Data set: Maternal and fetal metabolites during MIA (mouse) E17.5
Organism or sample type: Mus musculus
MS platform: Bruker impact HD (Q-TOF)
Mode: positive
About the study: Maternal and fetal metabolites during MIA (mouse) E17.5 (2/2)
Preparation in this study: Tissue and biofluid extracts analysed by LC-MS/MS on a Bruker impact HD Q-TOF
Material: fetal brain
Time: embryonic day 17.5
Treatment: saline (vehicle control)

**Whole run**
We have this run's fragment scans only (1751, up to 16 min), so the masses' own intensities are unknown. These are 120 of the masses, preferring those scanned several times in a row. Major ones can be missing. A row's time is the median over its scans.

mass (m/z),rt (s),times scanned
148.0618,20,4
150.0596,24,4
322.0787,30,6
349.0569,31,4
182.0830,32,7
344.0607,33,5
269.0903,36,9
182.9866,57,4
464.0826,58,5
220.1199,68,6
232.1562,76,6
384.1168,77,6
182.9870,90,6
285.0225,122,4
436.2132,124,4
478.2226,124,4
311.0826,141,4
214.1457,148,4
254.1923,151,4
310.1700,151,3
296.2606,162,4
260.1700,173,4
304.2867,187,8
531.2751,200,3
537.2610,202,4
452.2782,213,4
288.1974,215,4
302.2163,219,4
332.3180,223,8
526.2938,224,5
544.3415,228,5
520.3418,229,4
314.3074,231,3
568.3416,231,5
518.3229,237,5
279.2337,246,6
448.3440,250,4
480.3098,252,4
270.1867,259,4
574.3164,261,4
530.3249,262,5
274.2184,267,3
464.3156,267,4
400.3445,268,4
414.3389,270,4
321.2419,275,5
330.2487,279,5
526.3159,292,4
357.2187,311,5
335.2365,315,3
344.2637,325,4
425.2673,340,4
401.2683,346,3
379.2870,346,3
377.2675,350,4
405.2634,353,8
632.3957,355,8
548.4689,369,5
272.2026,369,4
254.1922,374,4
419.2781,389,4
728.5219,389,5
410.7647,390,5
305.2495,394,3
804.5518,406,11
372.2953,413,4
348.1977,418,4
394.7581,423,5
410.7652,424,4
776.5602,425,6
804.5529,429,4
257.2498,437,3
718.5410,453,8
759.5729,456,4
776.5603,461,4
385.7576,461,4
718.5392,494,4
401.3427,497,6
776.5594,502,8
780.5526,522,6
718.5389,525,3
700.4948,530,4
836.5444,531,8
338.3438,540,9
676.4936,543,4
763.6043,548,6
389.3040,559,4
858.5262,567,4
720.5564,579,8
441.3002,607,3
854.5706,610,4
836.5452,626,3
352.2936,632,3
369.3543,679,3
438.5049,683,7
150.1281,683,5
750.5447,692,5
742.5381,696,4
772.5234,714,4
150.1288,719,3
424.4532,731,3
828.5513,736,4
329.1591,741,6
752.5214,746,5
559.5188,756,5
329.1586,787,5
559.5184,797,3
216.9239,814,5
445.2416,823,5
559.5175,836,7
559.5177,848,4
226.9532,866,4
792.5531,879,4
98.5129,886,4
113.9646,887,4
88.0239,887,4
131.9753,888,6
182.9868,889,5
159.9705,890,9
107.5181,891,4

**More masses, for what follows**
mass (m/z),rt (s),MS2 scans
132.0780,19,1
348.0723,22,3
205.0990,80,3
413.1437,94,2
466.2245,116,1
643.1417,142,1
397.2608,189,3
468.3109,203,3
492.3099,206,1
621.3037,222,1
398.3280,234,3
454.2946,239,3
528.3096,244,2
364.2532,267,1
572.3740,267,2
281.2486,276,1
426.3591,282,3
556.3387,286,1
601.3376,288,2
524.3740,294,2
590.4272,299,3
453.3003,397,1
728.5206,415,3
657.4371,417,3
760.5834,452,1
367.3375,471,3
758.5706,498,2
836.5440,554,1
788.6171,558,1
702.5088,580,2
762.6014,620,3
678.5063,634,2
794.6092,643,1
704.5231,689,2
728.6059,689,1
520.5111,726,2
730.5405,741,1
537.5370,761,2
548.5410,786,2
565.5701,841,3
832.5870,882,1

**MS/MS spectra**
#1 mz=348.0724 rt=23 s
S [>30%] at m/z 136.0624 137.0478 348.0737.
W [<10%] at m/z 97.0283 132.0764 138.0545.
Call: C10H14N5O7P, seen as [M+H]+. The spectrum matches adenosine 5'-monophosphate, Nc1ncnc2c1ncn2C1OC(COP(=O)(O)O)C(O)C1O (MSI level 2).
Assigned peaks:
  348.0737 C10H15N5O7P+ precursor
  97.0283 C5H5O2+

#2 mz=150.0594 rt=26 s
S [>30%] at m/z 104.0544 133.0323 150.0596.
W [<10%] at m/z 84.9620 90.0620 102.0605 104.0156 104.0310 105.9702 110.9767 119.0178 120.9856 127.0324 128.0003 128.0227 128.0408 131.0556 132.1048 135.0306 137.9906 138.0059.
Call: Likely Methionine, CSCCC(N)C(=O)O (C5H11NO2S, [M+H]+). Likely class: Carboxylic acids and derivatives. This scan alone may not settle the call.
Assigned peaks:
  150.0596 C5H12NO2S+ precursor
  133.0323 C5H9O2S+
  119.0178 C4H7O2S+
  104.0544 C4H10NS+
Chance of each structure for C5H11NO2S [M+H]+:
  Methionine, CSCCC(N)C(=O)O, p=0.82
  other, p=0.18

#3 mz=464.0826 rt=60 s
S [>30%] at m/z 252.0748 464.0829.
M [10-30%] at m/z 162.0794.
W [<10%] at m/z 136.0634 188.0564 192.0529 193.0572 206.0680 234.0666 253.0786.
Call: C14H18N5O11P, seen as [M+H]+. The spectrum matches 2-[[9-[(2S,3S,4R,5R)-3,4-dihydroxy-5-(phosphonooxymethyl)oxolan-2-yl]purin-6-yl]amino]butanedioic acid, O=C(O)CC(Nc1ncnc2c1ncn2C1OC(COP(=O)(O)O)C(O)C1O)C(=O)O (MSI level 2).
Assigned peaks:
  464.0829 C14H19N5O11P+ precursor
  192.0529 C7H6N5O2+
  136.0634 C5H6N5+ protonated adenine

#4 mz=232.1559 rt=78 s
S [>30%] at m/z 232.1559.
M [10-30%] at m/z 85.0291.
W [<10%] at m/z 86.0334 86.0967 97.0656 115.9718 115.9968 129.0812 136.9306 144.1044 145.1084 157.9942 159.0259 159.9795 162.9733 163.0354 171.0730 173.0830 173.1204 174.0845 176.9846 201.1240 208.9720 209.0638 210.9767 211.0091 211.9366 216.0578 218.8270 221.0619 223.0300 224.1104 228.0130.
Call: Level 3: CAR 4:0 | C11H21NO4 | [M+H]+.
Assigned peaks:
  232.1559 C11H22NO4+ precursor
  173.0830 C8H13O4+
  97.0656 C6H9O+
  86.0967 C5H12N+
  85.0291 C4H5O2+

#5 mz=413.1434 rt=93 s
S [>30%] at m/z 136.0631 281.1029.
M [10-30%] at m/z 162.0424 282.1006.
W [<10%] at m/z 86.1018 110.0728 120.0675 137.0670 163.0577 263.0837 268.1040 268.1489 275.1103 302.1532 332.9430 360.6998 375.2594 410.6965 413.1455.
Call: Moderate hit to N6-Threonylcarbamoyladenosine, CC(O)C(NC(=O)Nc1ncnc2c1ncn2C1OC(CO)C(O)C1O)C(=O)O; C15H20N6O8 as [M+H]+. The formula is firmer than the structure.
Assigned peaks:
  413.1455 C15H21N6O8+ precursor
  268.1040 C9H18NO8+
  162.0424 C6H4N5O+
  136.0631 C5H6N5+

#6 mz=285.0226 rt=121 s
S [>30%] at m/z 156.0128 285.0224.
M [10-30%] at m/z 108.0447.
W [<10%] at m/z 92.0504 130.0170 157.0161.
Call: Neutral formula C10H9ClN4O2S ([M+H]+); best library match Sulfachloropyridazine, SMILES c1(Cl)ccc(NS(=O)(=O)c2ccc(N)cc2)nn1. Could also be Sulfaclozine (Nc1ccc(S(=O)(=O)Nc2cncc(Cl)n2)cc1).
Assigned peaks:
  285.0224 C10H10ClN4O2S+ precursor
  156.0128 C6H6NO2S+
  130.0170 C4H5ClN3+
  108.0447 C6H6NO+
  92.0504 C6H6N+

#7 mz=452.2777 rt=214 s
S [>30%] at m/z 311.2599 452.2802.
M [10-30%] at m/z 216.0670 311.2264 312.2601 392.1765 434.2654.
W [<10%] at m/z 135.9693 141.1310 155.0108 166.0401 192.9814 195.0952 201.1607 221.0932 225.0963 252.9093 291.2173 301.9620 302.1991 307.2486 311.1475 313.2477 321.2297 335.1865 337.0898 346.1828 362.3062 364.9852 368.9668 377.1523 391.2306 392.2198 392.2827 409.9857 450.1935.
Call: Fragments are those of a lysophosphatidylethanolamine. Mass fits LPE 16:1, C21H42NO7P, as [M+H]+.
Assigned peaks:
  452.2802 C21H43NO7P+ precursor
  311.2599 C19H35O3+
  155.0108 C3H8O5P+

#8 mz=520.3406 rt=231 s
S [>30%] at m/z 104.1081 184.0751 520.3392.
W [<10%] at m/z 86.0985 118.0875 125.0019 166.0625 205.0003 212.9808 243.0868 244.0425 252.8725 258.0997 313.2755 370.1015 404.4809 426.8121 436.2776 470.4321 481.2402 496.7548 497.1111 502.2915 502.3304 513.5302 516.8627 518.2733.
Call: Lipid: LPC 18:2 (C26H50NO7P, [M+H]+).
Assigned peaks:
  520.3392 C26H51NO7P+ precursor
  502.3304 C26H49NO6P+
  184.0751 C5H15NO4P+
  104.1081 C5H14NO+

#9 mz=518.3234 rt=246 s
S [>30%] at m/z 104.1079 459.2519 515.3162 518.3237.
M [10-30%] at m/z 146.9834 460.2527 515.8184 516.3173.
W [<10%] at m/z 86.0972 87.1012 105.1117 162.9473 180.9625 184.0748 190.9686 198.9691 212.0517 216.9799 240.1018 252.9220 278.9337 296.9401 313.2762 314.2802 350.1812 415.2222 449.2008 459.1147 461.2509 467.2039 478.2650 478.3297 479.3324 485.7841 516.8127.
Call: Likely the lipid LPC 16:0 (C24H50NO7P, [M+Na]+).
Assigned peaks:
  518.3237 C24H50NNaO7P+ precursor
  459.2519 C21H41NaO7P+
  313.2762 C19H37O3+
  146.9834 C2H5NaO4P+
  104.1079 C5H14NO+
  86.0972 C5H12N+

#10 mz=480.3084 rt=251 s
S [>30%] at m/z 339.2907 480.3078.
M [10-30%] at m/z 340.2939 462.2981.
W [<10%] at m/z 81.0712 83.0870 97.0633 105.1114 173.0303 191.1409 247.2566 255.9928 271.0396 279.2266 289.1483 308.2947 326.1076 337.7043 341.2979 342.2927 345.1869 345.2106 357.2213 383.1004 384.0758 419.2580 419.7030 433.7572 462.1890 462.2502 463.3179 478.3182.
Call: Fragments are those of a lysophosphatidylethanolamine. Mass fits LPE 18:1, C23H46NO7P, as [M+H]+.
Assigned peaks:
  480.3078 C23H47NO7P+ precursor
  419.2580 C21H40O6P+
  339.2907 C21H39O3+

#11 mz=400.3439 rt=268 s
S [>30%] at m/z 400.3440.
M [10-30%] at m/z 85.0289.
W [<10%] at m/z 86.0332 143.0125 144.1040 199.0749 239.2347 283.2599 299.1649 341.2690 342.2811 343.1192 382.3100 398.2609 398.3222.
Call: acylcarnitine; CAR 16:0; C23H45NO4; [M+H]+.
Assigned peaks:
  400.3440 C23H46NO4+ precursor
  144.1040 C7H14NO2+
  85.0289 C4H5O2+

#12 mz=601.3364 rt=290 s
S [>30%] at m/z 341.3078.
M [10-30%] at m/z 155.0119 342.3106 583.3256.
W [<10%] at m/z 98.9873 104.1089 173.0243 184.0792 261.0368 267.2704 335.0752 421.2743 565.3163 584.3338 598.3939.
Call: [M+H]+ of LPI 18:0, C27H53O12P.
Assigned peaks:
  583.3256 C27H52O11P+
  565.3163 C27H50O10P+
  341.3078 C21H41O3+
  155.0119 C3H8O5P+

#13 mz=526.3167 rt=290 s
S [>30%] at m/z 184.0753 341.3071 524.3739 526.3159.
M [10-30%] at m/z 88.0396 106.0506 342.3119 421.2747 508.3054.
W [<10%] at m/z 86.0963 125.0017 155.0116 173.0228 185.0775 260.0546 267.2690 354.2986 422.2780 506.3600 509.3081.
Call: [M+H]+ of LPS 18:0, C24H48NO9P.
Assigned peaks:
  526.3159 C24H49NO9P+ precursor
  508.3054 C24H47NO8P+
  421.2747 C21H42O6P+
  341.3071 C21H41O3+
  260.0546 C6H15NO8P+
  184.0753 C5H15NO4P+
  173.0228 C3H10O6P+
  155.0116 C3H8O5P+
  106.0506 C3H8NO3+
  88.0396 C3H6NO2+

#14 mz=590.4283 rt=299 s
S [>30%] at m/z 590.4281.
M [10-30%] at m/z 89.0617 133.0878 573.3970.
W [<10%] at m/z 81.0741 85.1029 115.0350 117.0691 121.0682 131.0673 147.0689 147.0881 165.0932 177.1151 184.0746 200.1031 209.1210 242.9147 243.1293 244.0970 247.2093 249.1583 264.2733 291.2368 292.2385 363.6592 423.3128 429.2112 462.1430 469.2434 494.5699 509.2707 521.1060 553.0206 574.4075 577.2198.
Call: Likely CCCCCCCCCc1ccc(OCCOCCOCCOCCOCCOCCOCCOCCO)cc1 (C31H56O9, [M+NH4]+).

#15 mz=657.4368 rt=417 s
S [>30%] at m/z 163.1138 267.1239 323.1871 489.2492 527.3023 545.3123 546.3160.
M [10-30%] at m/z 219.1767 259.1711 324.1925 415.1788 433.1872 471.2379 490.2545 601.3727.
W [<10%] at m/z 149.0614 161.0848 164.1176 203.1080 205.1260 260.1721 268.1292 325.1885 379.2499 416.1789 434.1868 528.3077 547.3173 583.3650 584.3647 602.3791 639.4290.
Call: [M+H]+ of C39H60O8; a weak lead is CC(C)(C)c1cc(CCC(=O)OCC(CO)(CO)COC(=O)CCc2cc(C(C)(C)C)c(O)c(C(C)(C)C)c2)cc(C(C)(C)C)c1O or something close to it. Likely class: Benzene and substituted derivatives.
Assigned peaks:
  639.4290 C39H59O7+
  583.3650 C35H51O7+
  545.3123 C31H45O8+
  527.3023 C31H43O7+
  489.2492 C27H37O8+
  433.1872 C23H29O8+
  415.1788 C23H27O7+
  379.2499 C22H35O5+
  323.1871 C18H27O5+
  267.1239 C14H19O5+
  259.1711 C17H23O2+
  219.1767 C15H23O+
  163.1138 C11H15O+
  149.0614 C9H9O2+
Chance of each structure for C39H60O8 [M+H]+:
  CC(C)(C)c1cc(CCC(=O)OCC(CO)(CO)COC(=O)CCc2cc(C(C)(C)C)c(O)c(C(C)(C)C)c2)cc(C(C)(C)C)c1O, p=0.36
  CC(C)(C)c1cc(CCC(=O)OCC(C)(COC(=O)CCc2cc(C(C)(C)C)c(O)c(C(C)(C)C)c2)C(O)O)cc(C(C)(C)C)c1O, p=0.04
  other, p=0.60

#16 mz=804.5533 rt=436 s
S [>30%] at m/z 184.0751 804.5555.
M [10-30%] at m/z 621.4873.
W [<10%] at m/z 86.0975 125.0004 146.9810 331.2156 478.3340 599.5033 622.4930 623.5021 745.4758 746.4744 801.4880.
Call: [M+H]+ of PC 38:7, C46H78NO8P.
Assigned peaks:
  184.0751 C5H15NO4P+
  125.0004 C2H6O4P+

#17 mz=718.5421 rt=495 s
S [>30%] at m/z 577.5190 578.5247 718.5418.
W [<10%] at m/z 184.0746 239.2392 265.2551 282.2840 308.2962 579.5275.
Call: PE 34:1, C39H76NO8P, [M+H]+; phosphatidylethanolamine by its class-specific fragments.

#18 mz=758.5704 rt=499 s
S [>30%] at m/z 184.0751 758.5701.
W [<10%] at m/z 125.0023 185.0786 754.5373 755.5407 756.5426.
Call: [M+H]+ of PC 34:2, C42H80NO8P (rule-based lipid annotation). Only the total of carbons and double bonds is known.
Assigned peaks:
  758.5701 C42H81NO8P+ precursor
  184.0751 C5H15NO4P+

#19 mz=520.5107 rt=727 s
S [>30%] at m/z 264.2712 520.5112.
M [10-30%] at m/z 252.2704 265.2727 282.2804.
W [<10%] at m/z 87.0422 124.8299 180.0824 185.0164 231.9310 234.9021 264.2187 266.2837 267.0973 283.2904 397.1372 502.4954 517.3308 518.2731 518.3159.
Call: [M+H-H2O]+ of Cer 18:1;O2/16:0, C34H67NO3 (rule-based lipid annotation).
Assigned peaks:
  520.5112 C34H66NO2+ precursor
  282.2804 C18H36NO+
  264.2712 C18H34N+
  252.2704 C17H34N+

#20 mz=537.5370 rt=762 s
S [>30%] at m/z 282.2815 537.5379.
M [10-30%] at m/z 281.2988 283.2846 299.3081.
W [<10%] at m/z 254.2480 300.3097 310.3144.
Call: [M+H]+ of C34H68N2O2; a weak lead is N-[2-(hexadecanoylamino)ethyl]hexadecanamide, CCCCCCCCCCCCCCCC(=O)NCCNC(=O)CCCCCCCCCCCCCCC or something close to it. Likely class: Fatty Acyls.
Assigned peaks:
  537.5379 C34H69N2O2+ precursor
  299.3081 C18H39N2O+
  282.2815 C18H36NO+
  281.2988 C18H37N2+
Chance of each structure for C34H68N2O2 [M+H]+:
  N-[2-(hexadecanoylamino)ethyl]hexadecanamide, CCCCCCCCCCCCCCCC(=O)NCCNC(=O)CCCCCCCCCCCCCCC, p=0.40
  other, p=0.60

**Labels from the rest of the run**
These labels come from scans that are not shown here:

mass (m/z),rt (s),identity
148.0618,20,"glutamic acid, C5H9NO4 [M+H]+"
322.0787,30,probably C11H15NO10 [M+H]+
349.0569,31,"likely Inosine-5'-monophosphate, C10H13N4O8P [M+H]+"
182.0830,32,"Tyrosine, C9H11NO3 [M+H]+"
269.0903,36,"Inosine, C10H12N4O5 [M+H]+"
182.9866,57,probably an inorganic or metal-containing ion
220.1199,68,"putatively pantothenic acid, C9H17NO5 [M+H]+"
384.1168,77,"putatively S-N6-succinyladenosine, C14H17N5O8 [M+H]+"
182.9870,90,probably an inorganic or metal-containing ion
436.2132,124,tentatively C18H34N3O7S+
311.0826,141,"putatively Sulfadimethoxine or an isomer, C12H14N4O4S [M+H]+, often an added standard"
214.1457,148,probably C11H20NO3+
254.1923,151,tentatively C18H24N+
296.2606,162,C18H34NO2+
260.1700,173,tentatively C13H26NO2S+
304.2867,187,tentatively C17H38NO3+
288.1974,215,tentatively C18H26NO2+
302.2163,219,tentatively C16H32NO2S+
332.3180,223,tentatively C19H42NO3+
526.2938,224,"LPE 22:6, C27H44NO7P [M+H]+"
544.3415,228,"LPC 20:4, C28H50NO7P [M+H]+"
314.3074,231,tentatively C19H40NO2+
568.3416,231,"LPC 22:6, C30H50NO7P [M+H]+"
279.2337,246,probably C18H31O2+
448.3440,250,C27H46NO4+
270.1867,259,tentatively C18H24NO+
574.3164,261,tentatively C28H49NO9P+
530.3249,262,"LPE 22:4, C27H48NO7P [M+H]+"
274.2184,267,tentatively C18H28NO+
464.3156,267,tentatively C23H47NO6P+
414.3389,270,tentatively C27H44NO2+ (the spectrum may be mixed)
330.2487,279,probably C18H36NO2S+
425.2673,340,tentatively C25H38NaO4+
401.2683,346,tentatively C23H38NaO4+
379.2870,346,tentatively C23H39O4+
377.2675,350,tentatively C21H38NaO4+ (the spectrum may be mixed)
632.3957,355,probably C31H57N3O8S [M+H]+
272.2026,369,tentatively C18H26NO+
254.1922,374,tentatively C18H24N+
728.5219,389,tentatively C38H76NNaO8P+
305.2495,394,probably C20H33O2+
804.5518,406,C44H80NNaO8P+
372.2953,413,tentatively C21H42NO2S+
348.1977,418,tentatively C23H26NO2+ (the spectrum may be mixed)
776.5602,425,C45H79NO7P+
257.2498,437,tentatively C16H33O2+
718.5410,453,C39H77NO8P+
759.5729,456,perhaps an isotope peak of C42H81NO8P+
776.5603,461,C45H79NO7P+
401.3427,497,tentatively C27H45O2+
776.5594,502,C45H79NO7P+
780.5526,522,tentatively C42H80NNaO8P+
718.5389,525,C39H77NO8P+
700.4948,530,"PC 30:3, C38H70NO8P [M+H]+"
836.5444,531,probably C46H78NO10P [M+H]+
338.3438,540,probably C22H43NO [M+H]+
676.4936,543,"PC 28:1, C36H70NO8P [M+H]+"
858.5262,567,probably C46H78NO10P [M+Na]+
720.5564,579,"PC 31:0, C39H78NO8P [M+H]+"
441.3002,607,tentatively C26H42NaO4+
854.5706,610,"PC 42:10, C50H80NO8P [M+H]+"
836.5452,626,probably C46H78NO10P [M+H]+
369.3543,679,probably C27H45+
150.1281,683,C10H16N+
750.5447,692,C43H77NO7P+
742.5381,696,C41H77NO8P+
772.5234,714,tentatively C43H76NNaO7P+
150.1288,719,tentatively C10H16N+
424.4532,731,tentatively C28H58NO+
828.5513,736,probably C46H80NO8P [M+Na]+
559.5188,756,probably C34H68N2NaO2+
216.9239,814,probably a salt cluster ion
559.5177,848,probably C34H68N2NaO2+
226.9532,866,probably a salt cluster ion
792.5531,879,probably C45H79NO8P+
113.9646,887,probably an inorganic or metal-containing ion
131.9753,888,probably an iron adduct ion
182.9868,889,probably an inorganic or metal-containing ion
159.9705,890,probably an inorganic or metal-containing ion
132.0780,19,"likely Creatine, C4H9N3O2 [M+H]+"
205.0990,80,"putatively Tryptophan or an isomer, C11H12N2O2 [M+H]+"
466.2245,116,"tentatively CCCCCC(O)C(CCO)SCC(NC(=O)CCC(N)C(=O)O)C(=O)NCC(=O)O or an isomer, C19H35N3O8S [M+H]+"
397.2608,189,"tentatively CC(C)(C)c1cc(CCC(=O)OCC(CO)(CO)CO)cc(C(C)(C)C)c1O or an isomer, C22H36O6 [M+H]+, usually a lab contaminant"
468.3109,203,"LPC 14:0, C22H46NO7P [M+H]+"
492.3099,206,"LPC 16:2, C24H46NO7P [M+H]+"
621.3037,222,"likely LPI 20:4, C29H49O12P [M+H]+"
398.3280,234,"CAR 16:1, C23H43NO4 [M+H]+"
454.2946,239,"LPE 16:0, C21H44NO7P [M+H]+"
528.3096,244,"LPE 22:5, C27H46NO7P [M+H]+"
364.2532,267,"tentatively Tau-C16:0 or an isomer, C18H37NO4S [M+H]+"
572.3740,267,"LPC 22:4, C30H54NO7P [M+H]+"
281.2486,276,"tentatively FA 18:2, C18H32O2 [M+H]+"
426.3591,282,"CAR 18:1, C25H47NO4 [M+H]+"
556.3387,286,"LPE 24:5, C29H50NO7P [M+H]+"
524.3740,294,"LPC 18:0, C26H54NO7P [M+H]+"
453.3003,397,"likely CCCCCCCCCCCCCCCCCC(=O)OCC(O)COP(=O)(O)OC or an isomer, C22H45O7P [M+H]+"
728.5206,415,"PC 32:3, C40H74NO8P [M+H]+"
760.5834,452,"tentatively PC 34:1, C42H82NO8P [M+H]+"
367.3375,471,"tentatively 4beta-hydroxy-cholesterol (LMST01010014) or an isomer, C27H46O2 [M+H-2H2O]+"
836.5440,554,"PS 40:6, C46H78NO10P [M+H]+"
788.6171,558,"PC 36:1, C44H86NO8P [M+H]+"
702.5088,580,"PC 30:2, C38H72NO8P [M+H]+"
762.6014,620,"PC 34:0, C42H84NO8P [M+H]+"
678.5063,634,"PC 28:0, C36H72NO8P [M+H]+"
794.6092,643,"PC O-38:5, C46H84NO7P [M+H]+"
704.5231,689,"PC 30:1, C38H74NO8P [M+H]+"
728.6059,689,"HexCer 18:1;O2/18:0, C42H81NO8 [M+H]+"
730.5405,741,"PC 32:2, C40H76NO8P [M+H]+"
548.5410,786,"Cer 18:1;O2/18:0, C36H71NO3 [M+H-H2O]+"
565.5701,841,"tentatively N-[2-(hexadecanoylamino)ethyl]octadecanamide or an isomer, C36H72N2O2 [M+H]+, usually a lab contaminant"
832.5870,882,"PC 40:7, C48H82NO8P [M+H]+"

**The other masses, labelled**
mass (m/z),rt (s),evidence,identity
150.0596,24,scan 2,"likely Methionine, C5H11NO2S [M+H]+"
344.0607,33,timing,probably [M+Na]+ of the molecule that gives 322.0787 (C11H15NO10)
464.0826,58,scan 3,"putatively 2-[[9-[(2S,3S,4R,5R)-3,4-dihydroxy-5-(phosphonooxymethyl)oxolan-2-yl]purin-6-yl]amino]butanedioic acid, C14H18N5O11P [M+H]+"
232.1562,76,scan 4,"CAR 4:0, C11H21NO4 [M+H]+"
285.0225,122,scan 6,"putatively Sulfachloropyridazine or an isomer, C10H9ClN4O2S [M+H]+, often an added standard"
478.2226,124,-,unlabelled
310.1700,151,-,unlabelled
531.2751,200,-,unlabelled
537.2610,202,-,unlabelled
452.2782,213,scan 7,"LPE 16:1, C21H42NO7P [M+H]+"
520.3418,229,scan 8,"LPC 18:2, C26H50NO7P [M+H]+"
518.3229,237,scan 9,"likely LPC 16:0, C24H50NO7P [M+Na]+"
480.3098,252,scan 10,"LPE 18:1, C23H46NO7P [M+H]+"
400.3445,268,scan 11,"CAR 16:0, C23H45NO4 [M+H]+"
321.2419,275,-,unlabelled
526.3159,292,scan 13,"LPS 18:0, C24H48NO9P [M+H]+"
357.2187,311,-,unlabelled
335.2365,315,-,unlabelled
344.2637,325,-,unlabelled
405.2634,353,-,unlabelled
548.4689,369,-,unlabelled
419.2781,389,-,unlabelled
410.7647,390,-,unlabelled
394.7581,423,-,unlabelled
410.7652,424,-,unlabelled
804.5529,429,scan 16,"PC 38:7, C46H78NO8P [M+H]+"
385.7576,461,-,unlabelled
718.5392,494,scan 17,"PE 34:1, C39H76NO8P [M+H]+"
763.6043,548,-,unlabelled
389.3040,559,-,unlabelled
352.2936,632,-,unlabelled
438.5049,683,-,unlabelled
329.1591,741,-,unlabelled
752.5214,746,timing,probably [M+Na]+ of the molecule that gives 730.5405 (PC 32:2)
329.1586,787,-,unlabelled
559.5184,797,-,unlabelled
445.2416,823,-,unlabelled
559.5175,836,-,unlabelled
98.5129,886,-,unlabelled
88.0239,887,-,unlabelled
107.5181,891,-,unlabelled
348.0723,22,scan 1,"putatively adenosine 5'-monophosphate, C10H14N5O7P [M+H]+"
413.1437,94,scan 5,"tentatively N6-Threonylcarbamoyladenosine or an isomer, C15H20N6O8 [M+H]+"
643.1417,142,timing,"probably [2M+Na]+ of the molecule that gives 311.0826 (putatively Sulfadimethoxine or an isomer), often an added standard"
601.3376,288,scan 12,"LPI 18:0, C27H53O12P [M+H]+"
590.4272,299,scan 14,"likely CCCCCCCCCc1ccc(OCCOCCOCCOCCOCCOCCOCCOCCO)cc1, C31H56O9 [M+NH4]+, usually a lab contaminant"
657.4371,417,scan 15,"tentatively CC(C)(C)c1cc(CCC(=O)OCC(CO)(CO)COC(=O)CCc2cc(C(C)(C)C)c(O)c(C(C)(C)C)c2)cc(C(C)(C)C)c1O or an isomer, C39H60O8 [M+H]+, usually a lab contaminant"
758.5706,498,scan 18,"PC 34:2, C42H80NO8P [M+H]+"
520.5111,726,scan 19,"Cer 18:1;O2/16:0, C34H67NO3 [M+H-H2O]+"
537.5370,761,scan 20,"tentatively N-[2-(hexadecanoylamino)ethyl]hexadecanamide or an isomer, C34H68N2O2 [M+H]+, usually a lab contaminant"

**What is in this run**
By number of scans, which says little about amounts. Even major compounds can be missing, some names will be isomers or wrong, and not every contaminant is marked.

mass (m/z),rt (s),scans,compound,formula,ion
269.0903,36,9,Inosine,C10H12N4O5,[M+H]+
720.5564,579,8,PC 31:0,C39H78NO8P,[M+H]+
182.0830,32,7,Tyrosine,C9H11NO3,[M+H]+
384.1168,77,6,putatively S-N6-succinyladenosine,C14H17N5O8,[M+H]+
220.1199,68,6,putatively pantothenic acid,C9H17NO5,[M+H]+
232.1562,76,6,CAR 4:0,C11H21NO4,[M+H]+
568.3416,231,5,LPC 22:6,C30H50NO7P,[M+H]+
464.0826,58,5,"putatively 2-[[9-[(2S,3S,4R,5R)-3,4-dihydroxy-5-(phosphonooxymethyl)oxolan-2-yl]purin-6-yl]amino]butanedioic acid",C14H18N5O11P,[M+H]+
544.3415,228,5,LPC 20:4,C28H50NO7P,[M+H]+
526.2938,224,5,LPE 22:6,C27H44NO7P,[M+H]+
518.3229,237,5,likely LPC 16:0,C24H50NO7P,[M+Na]+
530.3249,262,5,LPE 22:4,C27H48NO7P,[M+H]+
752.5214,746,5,PC 32:2,C40H76NO8P,probably [M+Na]+
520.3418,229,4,LPC 18:2,C26H50NO7P,[M+H]+
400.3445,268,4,CAR 16:0,C23H45NO4,[M+H]+
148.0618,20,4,glutamic acid,C5H9NO4,[M+H]+
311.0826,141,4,"putatively Sulfadimethoxine or an isomer, often an added standard",C12H14N4O4S,[M+H]+
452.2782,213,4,LPE 16:1,C21H42NO7P,[M+H]+
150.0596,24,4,likely Methionine,C5H11NO2S,[M+H]+
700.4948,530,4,PC 30:3,C38H70NO8P,[M+H]+
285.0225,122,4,"putatively Sulfachloropyridazine or an isomer, often an added standard",C10H9ClN4O2S,[M+H]+
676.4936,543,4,PC 28:1,C36H70NO8P,[M+H]+
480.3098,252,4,LPE 18:1,C23H46NO7P,[M+H]+
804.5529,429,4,PC 38:7,C46H78NO8P,[M+H]+
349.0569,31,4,likely Inosine-5'-monophosphate,C10H13N4O8P,[M+H]+
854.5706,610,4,PC 42:10,C50H80NO8P,[M+H]+
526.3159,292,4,LPS 18:0,C24H48NO9P,[M+H]+
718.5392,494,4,PE 34:1,C39H76NO8P,[M+H]+
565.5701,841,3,"tentatively N-[2-(hexadecanoylamino)ethyl]octadecanamide or an isomer, usually a lab contaminant",C36H72N2O2,[M+H]+
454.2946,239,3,LPE 16:0,C21H44NO7P,[M+H]+
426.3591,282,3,CAR 18:1,C25H47NO4,[M+H]+
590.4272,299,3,"likely CCCCCCCCCc1ccc(OCCOCCOCCOCCOCCOCCOCCOCCO)cc1, usually a lab contaminant",C31H56O9,[M+NH4]+
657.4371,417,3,"tentatively CC(C)(C)c1cc(CCC(=O)OCC(CO)(CO)COC(=O)CCc2cc(C(C)(C)C)c(O)c(C(C)(C)C)c2)cc(C(C)(C)C)c1O or an isomer, usually a lab contaminant",C39H60O8,[M+H]+
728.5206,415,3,PC 32:3,C40H74NO8P,[M+H]+
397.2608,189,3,"tentatively CC(C)(C)c1cc(CCC(=O)OCC(CO)(CO)CO)cc(C(C)(C)C)c1O or an isomer, usually a lab contaminant",C22H36O6,[M+H]+
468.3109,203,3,LPC 14:0,C22H46NO7P,[M+H]+
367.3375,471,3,tentatively 4beta-hydroxy-cholesterol (LMST01010014) or an isomer,C27H46O2,[M+H-2H2O]+
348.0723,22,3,putatively adenosine 5'-monophosphate,C10H14N5O7P,[M+H]+
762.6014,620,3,PC 34:0,C42H84NO8P,[M+H]+
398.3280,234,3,CAR 16:1,C23H43NO4,[M+H]+
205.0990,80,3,putatively Tryptophan or an isomer,C11H12N2O2,[M+H]+
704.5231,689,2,PC 30:1,C38H74NO8P,[M+H]+
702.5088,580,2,PC 30:2,C38H72NO8P,[M+H]+
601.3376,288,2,LPI 18:0,C27H53O12P,[M+H]+
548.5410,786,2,Cer 18:1;O2/18:0,C36H71NO3,[M+H-H2O]+
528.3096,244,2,LPE 22:5,C27H46NO7P,[M+H]+
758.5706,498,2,PC 34:2,C42H80NO8P,[M+H]+
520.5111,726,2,Cer 18:1;O2/16:0,C34H67NO3,[M+H-H2O]+
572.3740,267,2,LPC 22:4,C30H54NO7P,[M+H]+
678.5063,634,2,PC 28:0,C36H72NO8P,[M+H]+
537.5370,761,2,"tentatively N-[2-(hexadecanoylamino)ethyl]hexadecanamide or an isomer, usually a lab contaminant",C34H68N2O2,[M+H]+
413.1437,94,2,tentatively N6-Threonylcarbamoyladenosine or an isomer,C15H20N6O8,[M+H]+
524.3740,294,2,LPC 18:0,C26H54NO7P,[M+H]+
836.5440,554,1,PS 40:6,C46H78NO10P,[M+H]+
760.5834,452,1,tentatively PC 34:1,C42H82NO8P,[M+H]+
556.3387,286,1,LPE 24:5,C29H50NO7P,[M+H]+
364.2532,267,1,tentatively Tau-C16:0 or an isomer,C18H37NO4S,[M+H]+
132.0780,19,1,likely Creatine,C4H9N3O2,[M+H]+
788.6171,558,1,PC 36:1,C44H86NO8P,[M+H]+
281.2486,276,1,tentatively FA 18:2,C18H32O2,[M+H]+
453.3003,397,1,likely CCCCCCCCCCCCCCCCCC(=O)OCC(O)COP(=O)(O)OC or an isomer,C22H45O7P,[M+H]+
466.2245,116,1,tentatively CCCCCC(O)C(CCO)SCC(NC(=O)CCC(N)C(=O)O)C(=O)NCC(=O)O or an isomer,C19H35N3O8S,[M+H]+
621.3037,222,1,likely LPI 20:4,C29H49O12P,[M+H]+
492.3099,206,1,LPC 16:2,C24H46NO7P,[M+H]+
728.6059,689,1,HexCer 18:1;O2/18:0,C42H81NO8,[M+H]+
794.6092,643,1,PC O-38:5,C46H84NO7P,[M+H]+
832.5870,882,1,PC 40:7,C48H82NO8P,[M+H]+